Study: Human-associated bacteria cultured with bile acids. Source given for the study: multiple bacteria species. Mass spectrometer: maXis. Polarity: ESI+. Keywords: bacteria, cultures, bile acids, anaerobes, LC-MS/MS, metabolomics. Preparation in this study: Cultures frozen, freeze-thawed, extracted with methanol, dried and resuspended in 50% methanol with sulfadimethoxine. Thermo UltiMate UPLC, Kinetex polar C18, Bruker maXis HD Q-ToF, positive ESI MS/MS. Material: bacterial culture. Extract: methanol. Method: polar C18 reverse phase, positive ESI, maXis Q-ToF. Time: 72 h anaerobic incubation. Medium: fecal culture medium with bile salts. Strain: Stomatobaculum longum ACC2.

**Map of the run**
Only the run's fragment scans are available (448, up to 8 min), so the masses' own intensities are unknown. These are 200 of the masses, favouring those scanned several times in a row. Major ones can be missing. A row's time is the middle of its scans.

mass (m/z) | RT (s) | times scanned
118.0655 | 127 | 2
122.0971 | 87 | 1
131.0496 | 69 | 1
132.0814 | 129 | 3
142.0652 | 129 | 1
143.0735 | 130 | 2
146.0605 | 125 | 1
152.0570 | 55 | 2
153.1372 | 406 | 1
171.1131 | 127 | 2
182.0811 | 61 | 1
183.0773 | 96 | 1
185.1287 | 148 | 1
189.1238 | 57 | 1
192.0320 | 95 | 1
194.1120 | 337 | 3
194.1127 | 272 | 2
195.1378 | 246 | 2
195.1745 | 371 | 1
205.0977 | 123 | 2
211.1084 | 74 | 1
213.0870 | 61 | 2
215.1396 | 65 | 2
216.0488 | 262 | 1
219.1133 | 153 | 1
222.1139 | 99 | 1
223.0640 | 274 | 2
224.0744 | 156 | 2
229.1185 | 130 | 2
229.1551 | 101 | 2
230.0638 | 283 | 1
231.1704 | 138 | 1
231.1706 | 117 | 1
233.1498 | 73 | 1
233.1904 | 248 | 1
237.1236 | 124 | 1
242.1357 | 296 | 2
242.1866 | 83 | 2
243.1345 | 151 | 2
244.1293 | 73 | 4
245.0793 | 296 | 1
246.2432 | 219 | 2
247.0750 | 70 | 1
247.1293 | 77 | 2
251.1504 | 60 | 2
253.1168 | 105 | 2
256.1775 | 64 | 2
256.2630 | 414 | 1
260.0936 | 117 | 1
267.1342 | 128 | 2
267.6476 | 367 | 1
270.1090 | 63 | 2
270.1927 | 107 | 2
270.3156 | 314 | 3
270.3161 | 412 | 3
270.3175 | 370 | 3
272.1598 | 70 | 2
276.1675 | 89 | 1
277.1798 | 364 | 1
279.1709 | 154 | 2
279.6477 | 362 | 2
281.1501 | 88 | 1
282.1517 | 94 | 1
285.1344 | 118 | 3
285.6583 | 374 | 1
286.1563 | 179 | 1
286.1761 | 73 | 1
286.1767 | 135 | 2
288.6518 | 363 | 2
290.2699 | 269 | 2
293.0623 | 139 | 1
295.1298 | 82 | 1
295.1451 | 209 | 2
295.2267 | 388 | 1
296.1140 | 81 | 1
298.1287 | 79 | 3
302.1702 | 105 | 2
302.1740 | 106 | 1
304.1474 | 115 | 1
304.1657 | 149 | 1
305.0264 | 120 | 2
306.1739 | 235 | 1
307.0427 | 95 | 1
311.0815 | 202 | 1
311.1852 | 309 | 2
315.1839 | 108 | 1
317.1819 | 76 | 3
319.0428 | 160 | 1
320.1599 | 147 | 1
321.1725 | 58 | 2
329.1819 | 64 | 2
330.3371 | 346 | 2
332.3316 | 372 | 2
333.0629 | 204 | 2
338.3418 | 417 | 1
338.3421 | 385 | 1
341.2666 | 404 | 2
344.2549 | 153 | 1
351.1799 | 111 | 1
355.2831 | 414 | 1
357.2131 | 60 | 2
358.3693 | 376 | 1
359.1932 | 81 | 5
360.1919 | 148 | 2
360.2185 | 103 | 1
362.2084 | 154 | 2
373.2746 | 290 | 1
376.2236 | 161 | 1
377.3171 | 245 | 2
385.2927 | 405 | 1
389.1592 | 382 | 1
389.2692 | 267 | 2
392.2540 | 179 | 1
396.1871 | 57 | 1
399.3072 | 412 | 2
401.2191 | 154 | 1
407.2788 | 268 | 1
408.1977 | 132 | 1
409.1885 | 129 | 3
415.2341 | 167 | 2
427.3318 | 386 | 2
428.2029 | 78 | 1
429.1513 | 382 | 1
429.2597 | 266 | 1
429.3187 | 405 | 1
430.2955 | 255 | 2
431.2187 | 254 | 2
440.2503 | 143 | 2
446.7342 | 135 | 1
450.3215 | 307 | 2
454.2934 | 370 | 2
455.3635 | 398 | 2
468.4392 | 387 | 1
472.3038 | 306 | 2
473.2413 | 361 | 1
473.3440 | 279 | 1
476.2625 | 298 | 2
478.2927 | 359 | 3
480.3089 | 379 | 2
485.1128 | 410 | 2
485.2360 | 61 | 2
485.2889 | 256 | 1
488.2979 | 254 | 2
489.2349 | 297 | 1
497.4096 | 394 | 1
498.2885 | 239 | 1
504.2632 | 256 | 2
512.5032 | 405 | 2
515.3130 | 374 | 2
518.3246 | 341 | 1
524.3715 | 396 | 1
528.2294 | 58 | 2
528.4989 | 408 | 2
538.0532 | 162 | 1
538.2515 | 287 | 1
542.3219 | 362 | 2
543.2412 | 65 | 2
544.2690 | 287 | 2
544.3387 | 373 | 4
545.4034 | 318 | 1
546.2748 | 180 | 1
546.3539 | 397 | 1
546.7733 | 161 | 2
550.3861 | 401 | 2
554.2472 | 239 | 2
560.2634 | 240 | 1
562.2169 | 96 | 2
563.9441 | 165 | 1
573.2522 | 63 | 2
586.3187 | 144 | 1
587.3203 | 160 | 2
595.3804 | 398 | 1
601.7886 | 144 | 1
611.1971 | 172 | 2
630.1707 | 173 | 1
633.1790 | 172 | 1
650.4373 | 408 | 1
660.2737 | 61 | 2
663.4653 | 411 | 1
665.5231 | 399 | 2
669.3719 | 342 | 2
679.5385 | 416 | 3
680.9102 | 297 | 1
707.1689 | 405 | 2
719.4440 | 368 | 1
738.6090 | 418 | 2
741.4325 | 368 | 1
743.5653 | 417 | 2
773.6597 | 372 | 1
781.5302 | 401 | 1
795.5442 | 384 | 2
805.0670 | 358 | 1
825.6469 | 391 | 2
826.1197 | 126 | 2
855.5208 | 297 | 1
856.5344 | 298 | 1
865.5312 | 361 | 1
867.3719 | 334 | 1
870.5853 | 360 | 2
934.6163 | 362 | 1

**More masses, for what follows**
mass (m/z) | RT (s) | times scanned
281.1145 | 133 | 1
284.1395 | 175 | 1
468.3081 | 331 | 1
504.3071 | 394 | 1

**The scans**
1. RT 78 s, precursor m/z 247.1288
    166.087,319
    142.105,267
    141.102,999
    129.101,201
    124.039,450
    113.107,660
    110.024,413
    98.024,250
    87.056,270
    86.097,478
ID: Tentatively aspartylleucine, CC(C)CC(NC(=O)C(N)CC(=O)O)C(=O)O or a related isomer (C10H18N2O5, [M+H]+). Estimated probability 0.55. Likely class: Carboxylic acids and derivatives.
Assigned peaks:
  166.087 C9H12NO2+
  124.039 C6H6NO2+
  113.107 C6H13N2+ (loss of C4H6O5)
  110.024 C5H4NO2+
  98.024 C4H4NO2+ (loss of C6H15NO3)
  87.056 C3H7N2O+ (loss of C7H12O4)
  86.097 C5H12N+ (loss of C5H7NO5)

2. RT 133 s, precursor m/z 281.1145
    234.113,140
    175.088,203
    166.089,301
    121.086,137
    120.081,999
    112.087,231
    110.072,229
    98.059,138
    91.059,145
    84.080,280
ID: Tentatively Asp-Phe, NC(CC(=O)O)C(=O)NC(Cc1ccccc1)C(=O)O or a related isomer (C13H16N2O5, [M+H]+).

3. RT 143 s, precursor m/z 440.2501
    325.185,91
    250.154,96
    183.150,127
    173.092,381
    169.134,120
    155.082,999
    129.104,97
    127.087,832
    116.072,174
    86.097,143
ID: Tentatively CC(C)CC(NC(=O)C1CCCN1C(=O)CN)C(=O)NCC(=O)N1CCCC1C(=O)O or a related isomer (C20H33N5O6, [M+H]+). Estimated probability 0.51. Likely class: Polypeptides.
Candidates for C20H33N5O6 [M+H]+, with the chance of each:
  CC(C)CC(NC(=O)C1CCCN1C(=O)CN)C(=O)NCC(=O)N1CCCC1C(=O)O (0.39)
  CCC(C)C(NC(=O)C1CCCN1C(=O)CN)C(=O)NCC(=O)N1CCCC1C(=O)O (0.15)
  something else (0.46)
Assigned peaks:
  250.154 C13H20N3O2+ (loss of C7H14N2O4)
  183.150 C10H19N2O+
  173.092 C7H13N2O3+
  169.134 C9H17N2O+
  155.082 C7H11N2O2+
  127.087 C6H11N2O+
  116.072 C5H10NO2+
  86.097 C5H12N+

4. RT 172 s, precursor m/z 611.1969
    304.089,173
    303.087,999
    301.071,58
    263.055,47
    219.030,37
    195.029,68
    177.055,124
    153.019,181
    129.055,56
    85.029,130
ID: Tentatively Hesperidin, COc1ccc(C2CC(=O)c3c(O)cc(OC4OC(COC5OC(C)C(O)C(O)C5O)C(O)C(O)C4O)cc3O2)cc1O or a related isomer (C28H34O15, [M+H]+). Estimated probability 0.52. Likely class: Flavonoids.
Assigned peaks:
  303.087 C16H15O6+
  301.071 C16H13O6+
  263.055 C13H11O6+
  195.029 C9H7O5+
  177.055 C10H9O3+
  153.019 C7H5O4+
  129.055 C6H9O3+
  85.029 C4H5O2+

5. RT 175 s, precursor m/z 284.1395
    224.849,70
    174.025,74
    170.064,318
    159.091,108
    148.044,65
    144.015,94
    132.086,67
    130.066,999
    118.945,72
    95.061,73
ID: Tentatively cyclo(L-Trp-L-Pro), O=C1NC(Cc2c[nH]c3ccccc23)C(=O)N2CCCC12 or a related isomer (C16H17N3O2, [M+H]+). Estimated probability 0.56.
Assigned peaks:
  130.066 C9H8N+ (loss of C7H10N2O2)
  95.061 C5H7N2+ (loss of C11H11NO2)

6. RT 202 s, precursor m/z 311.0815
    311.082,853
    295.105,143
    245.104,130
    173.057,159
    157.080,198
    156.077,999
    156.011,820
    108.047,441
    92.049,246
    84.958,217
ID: [M+H]+ of C12H14N4O4S; best candidate, uncertain: Sulfadimethoxine, COc1cc(NS(=O)(=O)c2ccc(N)cc2)nc(OC)n1. Estimated probability 0.56. Likely class: Benzene and substituted derivatives.
Candidates for C12H14N4O4S [M+H]+, with the chance of each:
  Sulfadimethoxine, COc1cc(NS(=O)(=O)c2ccc(N)cc2)nc(OC)n1 (0.56)
  Sulfadoxine, COc1ncnc(NS(=O)(=O)c2ccc(N)cc2)c1OC (0.10)
  sulphamoprine, COc1cc(OC)nc(NS(=O)(=O)c2ccc(N)cc2)n1 (0.05)
  something else (0.29)
Assigned peaks:
  311.082 C12H15N4O4S+ (precursor)
  245.104 C12H13N4O2+ (loss of H2O2S)
  156.077 C6H10N3O2+ (loss of C6H5NO2S)
  156.011 C6H6NO2S+ (loss of C6H9N3O2)
  92.049 C6H6N+

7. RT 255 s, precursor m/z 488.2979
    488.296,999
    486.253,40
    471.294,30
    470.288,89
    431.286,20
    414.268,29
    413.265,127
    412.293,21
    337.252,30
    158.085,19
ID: [M+Na]+ of C26H43NO6; probably glycocholic acid, CC(CCC(=O)NCC(=O)O)C1CCC2C3C(O)CC4CC(O)CCC4(C)C3CC(O)C12C or a near isomer. Estimated probability 0.88. Likely class: Steroids and steroid derivatives.
Candidates for C26H43NO6 [M+Na]+, with the chance of each:
  glycocholic acid, CC(CCC(=O)NCC(=O)O)C1CCC2C3C(O)CC4CC(O)CCC4(C)C3CC(O)C12C (0.10)
  CC(CCC(=O)NCC(=O)O)C1CCC2C3CC(O)C4CC(O)CCC4(C)C3CC(O)C12C (0.05)
  CNC(=O)OC1CCC2(C)C(C1)CC(O)C1C2CC(O)C2(C)C(C(C)CCC(=O)O)CCC12 (0.04)
  glycohyocholic acid, CC(CCC(=O)NCC(=O)O)C1CCC2C3C(O)C(O)C4CC(O)CCC4(C)C3CCC12C (0.04)
  CC(CCC(=O)NCC(=O)O)C1CCC2C3(O)CCC4CC(O)CCC4(C)C3CC(O)C12C (0.04)
  something else (0.73)
Assigned peaks:
  488.296 C26H43NNaO6+ (precursor)
  471.294 C26H42NNaO5+•
  470.288 C26H41NNaO5+ (loss of H2O)
  413.265 C24H38NaO4+ (loss of C2H5NO2)

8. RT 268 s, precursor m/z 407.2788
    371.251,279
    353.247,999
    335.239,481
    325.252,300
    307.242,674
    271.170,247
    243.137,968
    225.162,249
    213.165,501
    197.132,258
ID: [M+H]+ of C24H38O5; best candidate, uncertain: 3-alpha-7-beta-12-keto, CC(CCC(=O)O)C1CCC2C3C(O)CC4CC(O)CCC4(C)C3CC(=O)C12C.

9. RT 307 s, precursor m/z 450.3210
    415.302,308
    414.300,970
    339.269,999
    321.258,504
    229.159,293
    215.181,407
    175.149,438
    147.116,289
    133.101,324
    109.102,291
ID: Glycoursodeoxycholic acid, CC(CCC(=O)NCC(=O)O)C1CCC2C3C(O)CC4CC(O)CCC4(C)C3CCC12C or a close isomer (C26H43NO5, [M+H]+). Estimated probability 0.96. Likely class: Steroids and steroid derivatives.
Candidates for C26H43NO5 [M+H]+, with the chance of each:
  Glycoursodeoxycholic acid, CC(CCC(=O)NCC(=O)O)C1CCC2C3C(O)CC4CC(O)CCC4(C)C3CCC12C (0.35)
  glycodeoxycholic acid, CC(CCC(=O)NCC(=O)O)C1CCC2C3CCC4CC(O)CCC4(C)C3CC(O)C12C (0.10)
  Glycohyodeoxycholic acid, CC(CCC(=O)NCC(=O)O)C1CCC2C3CC(O)C4CC(O)CCC4(C)C3CCC12C (0.05)
  something else (0.50)
Assigned peaks:
  414.300 C26H40NO3+ (loss of 2 H2O)
  339.269 C24H35O+
  321.258 C24H33+
  229.159 C16H21O+
  215.181 C16H23+
  175.149 C13H19+
  147.116 C11H15+
  133.101 C10H13+
  109.102 C8H13+

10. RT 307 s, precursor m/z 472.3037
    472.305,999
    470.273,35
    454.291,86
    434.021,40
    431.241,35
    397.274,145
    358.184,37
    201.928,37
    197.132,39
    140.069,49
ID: Comes out with scan 9, and together they fit one molecule, C26H43NO5, as [M+H]+ there and [M+Na]+ here. Going by this scan only: Tentatively glycodeoxycholic acid, CC(CCC(=O)NCC(=O)O)C1CCC2C3CCC4CC(O)CCC4(C)C3CC(O)C12C or a related isomer (C26H43NO5, [M+Na]+).

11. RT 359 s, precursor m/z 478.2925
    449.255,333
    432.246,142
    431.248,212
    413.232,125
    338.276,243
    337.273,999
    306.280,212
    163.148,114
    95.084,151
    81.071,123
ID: lysophosphatidylethanolamine; LPE 18:2; C23H44NO7P; [M+H]+. Double-bond position and branching are not determined.
Assigned peaks:
  413.232 C21H36NO5P+•
  337.273 C21H37O3+ (loss of C2H8NO4P)
  306.280 C20H36NO+ (loss of C3H9O6P)
  163.148 C12H19+
  81.071 C6H9+

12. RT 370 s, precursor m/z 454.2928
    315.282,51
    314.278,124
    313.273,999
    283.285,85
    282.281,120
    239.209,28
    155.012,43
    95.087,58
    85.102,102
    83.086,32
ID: LPE 16:0, C21H44NO7P, [M+H]+; lysophosphatidylethanolamine by its class-specific fragments. Branching and the place of the chain on the backbone are not determined.
Assigned peaks:
  313.273 C19H37O3+ (loss of C2H8NO4P)
  282.281 C18H36NO+ (loss of C3H9O6P)
  85.102 C6H13+

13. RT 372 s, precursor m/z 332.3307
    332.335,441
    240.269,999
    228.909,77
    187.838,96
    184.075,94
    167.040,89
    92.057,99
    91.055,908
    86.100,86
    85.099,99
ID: [M]+ of C23H42N; probably Benzyl-dimethyl-tetradecylammonium, CCCCCCCCCCCCCC[N+](C)(C)Cc1ccccc1 or a near isomer. Estimated probability 0.83. Likely class: Benzene and substituted derivatives.
Candidates for C23H42N [M]+, with the chance of each:
  Benzyl-dimethyl-tetradecylammonium, CCCCCCCCCCCCCC[N+](C)(C)Cc1ccccc1 (0.33)
  benzyl-dodecyl-methyl-propylazanium, CCCCCCCCCCCC[N+](C)(CCC)Cc1ccccc1 (0.08)
  benzyl-dodecyl-diethylazanium, CCCCCCCCCCCC[N+](CC)(CC)Cc1ccccc1 (0.05)
  something else (0.54)
Assigned peaks:
  332.335 C23H42N+ (precursor)
  240.269 C16H34N+ (loss of C7H8)
  91.055 C7H7+

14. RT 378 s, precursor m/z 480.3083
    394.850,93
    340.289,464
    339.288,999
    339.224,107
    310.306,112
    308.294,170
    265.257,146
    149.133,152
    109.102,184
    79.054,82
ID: Level 3: LPE 18:1 | C23H46NO7P | [M+H]+. The chain is known only by its carbons and double bonds.
Assigned peaks:
  308.294 C20H38NO+ (loss of C3H9O6P)
  149.133 C11H17+
  109.102 C8H13+
  79.054 C6H7+

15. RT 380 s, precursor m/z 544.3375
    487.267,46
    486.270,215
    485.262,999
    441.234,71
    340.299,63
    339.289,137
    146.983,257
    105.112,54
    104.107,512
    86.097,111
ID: C26H52NO7P, [M+Na]+: LPC 18:1 or an isomer (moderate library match). (lysophosphatidylcholine).
Assigned peaks:
  485.262 C23H43NaO7P+ (loss of C3H9N)
  146.983 C2H5NaO4P+
  104.107 C5H14NO+
  86.097 C5H12N+

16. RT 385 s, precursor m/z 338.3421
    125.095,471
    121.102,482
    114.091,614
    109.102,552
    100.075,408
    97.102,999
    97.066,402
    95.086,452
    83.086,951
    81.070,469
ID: Tentative: FA 22:1 amide (C22H43NO, [M+H]+). Class: fatty acid amide.
Assigned peaks:
  125.095 C8H13O+
  121.102 C9H13+
  114.091 C6H12NO+
  109.102 C8H13+
  100.075 C5H10NO+
  97.102 C7H13+
  97.066 C6H9O+
  95.086 C7H11+
  83.086 C6H11+
  81.070 C6H9+

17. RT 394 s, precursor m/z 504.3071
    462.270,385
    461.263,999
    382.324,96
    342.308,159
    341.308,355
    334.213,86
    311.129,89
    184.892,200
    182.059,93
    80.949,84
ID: Probably LPE 18:0, C23H48NO7P, as [M+Na]+. Estimated probability 0.74.
Assigned peaks:
  461.263 C21H43NaO7P+ (loss of C2H5N)
  334.213 C14H34NNaO4P+ (loss of C9H14O3)

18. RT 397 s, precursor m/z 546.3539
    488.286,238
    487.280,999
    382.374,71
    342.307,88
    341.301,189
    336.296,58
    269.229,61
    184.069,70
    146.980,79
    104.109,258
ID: Tentatively the lipid LPC 18:0 (C26H54NO7P, [M+Na]+). Estimated probability 0.51.
Assigned peaks:
  487.280 C23H45NaO7P+ (loss of C3H9N)

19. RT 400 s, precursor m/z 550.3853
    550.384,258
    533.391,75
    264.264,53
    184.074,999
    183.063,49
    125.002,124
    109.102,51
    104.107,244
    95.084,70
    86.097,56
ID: lysophosphatidylcholine; LPC 20:1; C28H56NO7P; [M+H]+.
Assigned peaks:
  550.384 C28H57NO7P+ (precursor)
  184.074 C5H15NO4P+
  109.102 C8H13+
  104.107 C5H14NO+
  86.097 C5H12N+

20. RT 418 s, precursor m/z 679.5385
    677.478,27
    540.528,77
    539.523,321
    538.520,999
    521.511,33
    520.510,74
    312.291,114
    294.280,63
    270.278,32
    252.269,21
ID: Lipid PE-Cer 34:0;O3 (C36H75N2O7P, [M+H]+); chains and positions are not fixed. Estimated probability 0.96.
Assigned peaks:
  538.520 C34H68NO3+ (loss of C2H8NO4P)
  520.510 C34H66NO2+
  312.291 C19H38NO2+
  294.280 C19H36NO+

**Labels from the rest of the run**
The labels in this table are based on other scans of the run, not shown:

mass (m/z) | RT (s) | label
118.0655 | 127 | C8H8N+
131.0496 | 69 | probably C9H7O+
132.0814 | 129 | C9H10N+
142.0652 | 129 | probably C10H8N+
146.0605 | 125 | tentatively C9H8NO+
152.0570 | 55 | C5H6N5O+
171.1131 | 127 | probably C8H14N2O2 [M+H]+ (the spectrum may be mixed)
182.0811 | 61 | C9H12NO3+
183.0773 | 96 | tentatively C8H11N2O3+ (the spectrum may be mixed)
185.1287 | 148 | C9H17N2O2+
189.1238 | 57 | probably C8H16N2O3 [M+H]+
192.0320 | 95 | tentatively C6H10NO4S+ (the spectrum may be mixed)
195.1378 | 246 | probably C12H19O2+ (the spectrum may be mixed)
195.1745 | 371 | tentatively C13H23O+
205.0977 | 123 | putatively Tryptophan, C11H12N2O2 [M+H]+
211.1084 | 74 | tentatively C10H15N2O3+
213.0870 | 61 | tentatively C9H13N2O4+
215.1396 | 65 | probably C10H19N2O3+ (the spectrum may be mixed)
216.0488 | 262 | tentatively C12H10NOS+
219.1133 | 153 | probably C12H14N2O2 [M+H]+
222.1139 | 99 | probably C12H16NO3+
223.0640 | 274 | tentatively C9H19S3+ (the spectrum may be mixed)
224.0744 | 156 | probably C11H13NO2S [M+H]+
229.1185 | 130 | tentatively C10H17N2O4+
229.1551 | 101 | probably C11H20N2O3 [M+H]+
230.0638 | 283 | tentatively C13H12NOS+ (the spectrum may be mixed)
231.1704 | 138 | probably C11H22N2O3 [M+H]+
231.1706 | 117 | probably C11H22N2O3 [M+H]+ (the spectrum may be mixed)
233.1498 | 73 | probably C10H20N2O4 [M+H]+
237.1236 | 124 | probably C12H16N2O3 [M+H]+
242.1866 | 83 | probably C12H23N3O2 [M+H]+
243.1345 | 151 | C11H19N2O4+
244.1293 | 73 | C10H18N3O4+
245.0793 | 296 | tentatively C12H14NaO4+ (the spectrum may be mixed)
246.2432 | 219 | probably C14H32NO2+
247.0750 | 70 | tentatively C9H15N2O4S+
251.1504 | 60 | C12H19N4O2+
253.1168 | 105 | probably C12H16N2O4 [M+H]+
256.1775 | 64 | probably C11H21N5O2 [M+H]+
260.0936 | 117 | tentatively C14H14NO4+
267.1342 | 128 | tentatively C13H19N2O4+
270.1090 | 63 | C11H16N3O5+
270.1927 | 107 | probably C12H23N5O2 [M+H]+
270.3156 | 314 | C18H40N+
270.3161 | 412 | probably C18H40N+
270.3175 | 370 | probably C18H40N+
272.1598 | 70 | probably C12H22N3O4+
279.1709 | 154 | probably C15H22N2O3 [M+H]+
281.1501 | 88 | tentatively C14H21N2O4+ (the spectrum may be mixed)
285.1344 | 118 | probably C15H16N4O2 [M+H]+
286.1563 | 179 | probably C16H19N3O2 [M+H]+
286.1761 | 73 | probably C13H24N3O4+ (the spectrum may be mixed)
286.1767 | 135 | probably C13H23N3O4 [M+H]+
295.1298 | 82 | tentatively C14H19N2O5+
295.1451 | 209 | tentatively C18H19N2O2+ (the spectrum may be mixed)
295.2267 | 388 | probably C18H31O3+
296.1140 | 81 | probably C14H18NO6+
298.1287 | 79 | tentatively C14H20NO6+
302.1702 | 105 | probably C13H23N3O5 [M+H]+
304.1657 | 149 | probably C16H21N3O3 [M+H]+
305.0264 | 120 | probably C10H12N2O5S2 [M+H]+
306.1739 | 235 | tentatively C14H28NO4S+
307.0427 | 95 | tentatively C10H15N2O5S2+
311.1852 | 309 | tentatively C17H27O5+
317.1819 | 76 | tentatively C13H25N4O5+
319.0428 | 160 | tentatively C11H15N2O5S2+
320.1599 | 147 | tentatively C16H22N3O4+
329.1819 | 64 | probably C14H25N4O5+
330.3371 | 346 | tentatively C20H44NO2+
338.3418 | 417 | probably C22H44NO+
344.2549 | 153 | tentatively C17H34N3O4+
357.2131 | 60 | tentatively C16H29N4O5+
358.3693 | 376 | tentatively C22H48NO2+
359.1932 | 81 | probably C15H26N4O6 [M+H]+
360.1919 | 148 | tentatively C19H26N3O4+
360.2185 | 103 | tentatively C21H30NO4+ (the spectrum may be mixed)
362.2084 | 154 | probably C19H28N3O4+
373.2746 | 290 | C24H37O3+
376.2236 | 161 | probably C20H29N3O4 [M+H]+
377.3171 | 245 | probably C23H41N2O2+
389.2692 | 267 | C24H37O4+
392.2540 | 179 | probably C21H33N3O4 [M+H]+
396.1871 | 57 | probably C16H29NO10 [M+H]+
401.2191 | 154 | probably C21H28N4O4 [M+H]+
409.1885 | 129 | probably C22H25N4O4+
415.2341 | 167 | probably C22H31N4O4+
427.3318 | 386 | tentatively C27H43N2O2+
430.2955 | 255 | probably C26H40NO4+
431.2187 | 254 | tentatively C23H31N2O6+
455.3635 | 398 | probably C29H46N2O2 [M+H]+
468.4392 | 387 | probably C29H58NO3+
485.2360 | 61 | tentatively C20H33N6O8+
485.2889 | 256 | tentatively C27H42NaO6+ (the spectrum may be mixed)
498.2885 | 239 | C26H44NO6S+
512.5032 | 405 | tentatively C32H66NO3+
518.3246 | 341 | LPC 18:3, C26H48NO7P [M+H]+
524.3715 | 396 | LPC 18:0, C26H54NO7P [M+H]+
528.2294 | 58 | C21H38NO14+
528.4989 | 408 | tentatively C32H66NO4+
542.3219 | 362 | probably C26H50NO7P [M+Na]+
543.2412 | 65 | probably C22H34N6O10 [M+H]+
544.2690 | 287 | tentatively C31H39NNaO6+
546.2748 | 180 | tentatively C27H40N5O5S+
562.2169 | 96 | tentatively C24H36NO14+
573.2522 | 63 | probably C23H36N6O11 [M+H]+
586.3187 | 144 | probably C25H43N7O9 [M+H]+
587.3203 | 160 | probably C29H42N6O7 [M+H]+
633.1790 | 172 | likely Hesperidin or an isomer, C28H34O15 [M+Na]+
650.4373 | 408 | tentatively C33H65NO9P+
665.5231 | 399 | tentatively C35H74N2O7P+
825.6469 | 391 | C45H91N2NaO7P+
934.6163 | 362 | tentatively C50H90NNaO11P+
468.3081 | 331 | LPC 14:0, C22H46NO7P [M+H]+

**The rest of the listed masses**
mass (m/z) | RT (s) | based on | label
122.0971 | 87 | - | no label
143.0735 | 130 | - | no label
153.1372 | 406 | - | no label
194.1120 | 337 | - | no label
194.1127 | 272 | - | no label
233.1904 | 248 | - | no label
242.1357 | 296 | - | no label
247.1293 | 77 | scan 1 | tentatively aspartylleucine or an isomer, C10H18N2O5 [M+H]+
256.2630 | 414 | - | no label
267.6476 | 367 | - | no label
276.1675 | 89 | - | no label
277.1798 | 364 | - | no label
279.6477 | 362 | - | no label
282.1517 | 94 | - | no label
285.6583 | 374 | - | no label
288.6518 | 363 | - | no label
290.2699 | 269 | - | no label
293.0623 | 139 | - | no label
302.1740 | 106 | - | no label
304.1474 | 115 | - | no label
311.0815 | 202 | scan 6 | tentatively Sulfadimethoxine, C12H14N4O4S [M+H]+, often an added standard
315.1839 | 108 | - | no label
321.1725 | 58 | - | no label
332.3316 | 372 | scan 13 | likely Benzyl-dimethyl-tetradecylammonium or an isomer, C23H42N [M]+, usually a lab contaminant
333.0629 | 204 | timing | probably [M+Na]+ of the molecule that gives 311.0815 (tentatively Sulfadimethoxine), often an added standard
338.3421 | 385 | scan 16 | tentatively FA 22:1 amide or an isomer, C22H43NO [M+H]+, usually a lab contaminant
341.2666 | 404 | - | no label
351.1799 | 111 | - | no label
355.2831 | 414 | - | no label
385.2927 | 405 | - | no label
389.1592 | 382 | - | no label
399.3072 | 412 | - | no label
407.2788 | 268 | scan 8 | tentatively 3-alpha-7-beta-12-keto, C24H38O5 [M+H]+
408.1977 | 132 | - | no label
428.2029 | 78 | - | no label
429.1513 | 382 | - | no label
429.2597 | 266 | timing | probably [M+Na]+ of the molecule that gives 407.2788 (tentatively 3-alpha-7-beta-12-keto)
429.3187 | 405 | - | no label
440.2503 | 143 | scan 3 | tentatively CC(C)CC(NC(=O)C1CCCN1C(=O)CN)C(=O)NCC(=O)N1CCCC1C(=O)O or an isomer, C20H33N5O6 [M+H]+
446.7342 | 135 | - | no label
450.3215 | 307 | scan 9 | Glycoursodeoxycholic acid or an isomer, C26H43NO5 [M+H]+
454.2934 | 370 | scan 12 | LPE 16:0, C21H44NO7P [M+H]+
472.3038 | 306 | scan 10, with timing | tentatively glycodeoxycholic acid or an isomer, C26H43NO5 [M+Na]+, though it may just be [M+Na]+ of the molecule that gives 450.3215 (Glycoursodeoxycholic acid or an isomer)
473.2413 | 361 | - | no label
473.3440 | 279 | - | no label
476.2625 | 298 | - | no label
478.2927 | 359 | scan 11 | LPE 18:2, C23H44NO7P [M+H]+
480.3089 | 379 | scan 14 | LPE 18:1, C23H46NO7P [M+H]+
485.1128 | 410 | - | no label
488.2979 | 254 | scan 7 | likely glycocholic acid or an isomer, C26H43NO6 [M+Na]+
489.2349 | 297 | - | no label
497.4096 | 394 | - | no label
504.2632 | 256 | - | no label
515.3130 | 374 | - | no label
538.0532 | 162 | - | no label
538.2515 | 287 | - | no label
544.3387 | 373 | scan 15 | tentatively LPC 18:1 or an isomer, C26H52NO7P [M+Na]+
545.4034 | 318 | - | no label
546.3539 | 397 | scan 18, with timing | probably [M+Na]+ of the molecule that gives 524.3715 (LPC 18:0)
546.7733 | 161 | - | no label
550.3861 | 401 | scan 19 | LPC 20:1, C28H56NO7P [M+H]+
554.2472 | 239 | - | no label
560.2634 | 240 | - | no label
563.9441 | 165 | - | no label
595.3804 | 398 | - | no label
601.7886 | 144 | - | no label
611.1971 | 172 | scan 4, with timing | probably [M+H]+ of the molecule that gives 633.1790 (likely Hesperidin or an isomer)
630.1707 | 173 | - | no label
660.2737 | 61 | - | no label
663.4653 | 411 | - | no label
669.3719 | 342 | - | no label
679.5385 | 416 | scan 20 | PE-Cer 34:0;O3, C36H75N2O7P [M+H]+
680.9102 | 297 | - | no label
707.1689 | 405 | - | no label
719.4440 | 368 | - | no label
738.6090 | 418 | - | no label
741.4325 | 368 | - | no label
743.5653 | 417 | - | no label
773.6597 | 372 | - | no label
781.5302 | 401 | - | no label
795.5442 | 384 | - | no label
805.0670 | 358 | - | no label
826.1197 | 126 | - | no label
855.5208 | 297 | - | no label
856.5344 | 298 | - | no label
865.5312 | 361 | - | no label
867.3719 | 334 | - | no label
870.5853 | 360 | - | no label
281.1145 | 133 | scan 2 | tentatively Asp-Phe or an isomer, C13H16N2O5 [M+H]+
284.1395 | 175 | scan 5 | tentatively cyclo(L-Trp-L-Pro) or an isomer, C16H17N3O2 [M+H]+
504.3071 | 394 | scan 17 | likely LPE 18:0, C23H48NO7P [M+Na]+

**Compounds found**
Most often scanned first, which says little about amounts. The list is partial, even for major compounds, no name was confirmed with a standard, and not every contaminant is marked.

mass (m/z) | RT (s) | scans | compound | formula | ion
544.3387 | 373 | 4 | tentatively LPC 18:1 or an isomer | C26H52NO7P | [M+Na]+
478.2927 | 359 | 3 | LPE 18:2 | C23H44NO7P | [M+H]+
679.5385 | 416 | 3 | PE-Cer 34:0;O3 | C36H75N2O7P | [M+H]+
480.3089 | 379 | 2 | LPE 18:1 | C23H46NO7P | [M+H]+
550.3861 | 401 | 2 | LPC 20:1 | C28H56NO7P | [M+H]+
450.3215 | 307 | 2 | Glycoursodeoxycholic acid or an isomer | C26H43NO5 | [M+H]+
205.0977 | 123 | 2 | putatively Tryptophan | C11H12N2O2 | [M+H]+
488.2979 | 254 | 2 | likely glycocholic acid or an isomer | C26H43NO6 | [M+Na]+
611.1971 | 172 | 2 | likely Hesperidin or an isomer | C28H34O15 | probably [M+H]+
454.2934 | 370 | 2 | LPE 16:0 | C21H44NO7P | [M+H]+
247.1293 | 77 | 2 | tentatively aspartylleucine or an isomer | C10H18N2O5 | [M+H]+
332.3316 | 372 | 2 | likely Benzyl-dimethyl-tetradecylammonium or an isomer, usually a lab contaminant | C23H42N | [M]+
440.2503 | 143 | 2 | tentatively CC(C)CC(NC(=O)C1CCCN1C(=O)CN)C(=O)NCC(=O)N1CCCC1C(=O)O or an isomer | C20H33N5O6 | [M+H]+
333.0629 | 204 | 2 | tentatively Sulfadimethoxine, often an added standard | C12H14N4O4S | probably [M+Na]+
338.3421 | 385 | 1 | tentatively FA 22:1 amide or an isomer, usually a lab contaminant | C22H43NO | [M+H]+
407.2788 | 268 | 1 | tentatively 3-alpha-7-beta-12-keto | C24H38O5 | [M+H]+
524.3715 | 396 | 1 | LPC 18:0 | C26H54NO7P | [M+H]+
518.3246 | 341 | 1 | LPC 18:3 | C26H48NO7P | [M+H]+
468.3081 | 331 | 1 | LPC 14:0 | C22H46NO7P | [M+H]+
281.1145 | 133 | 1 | tentatively Asp-Phe or an isomer | C13H16N2O5 | [M+H]+
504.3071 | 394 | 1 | likely LPE 18:0 | C23H48NO7P | [M+Na]+
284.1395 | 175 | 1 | tentatively cyclo(L-Trp-L-Pro) or an isomer | C16H17N3O2 | [M+H]+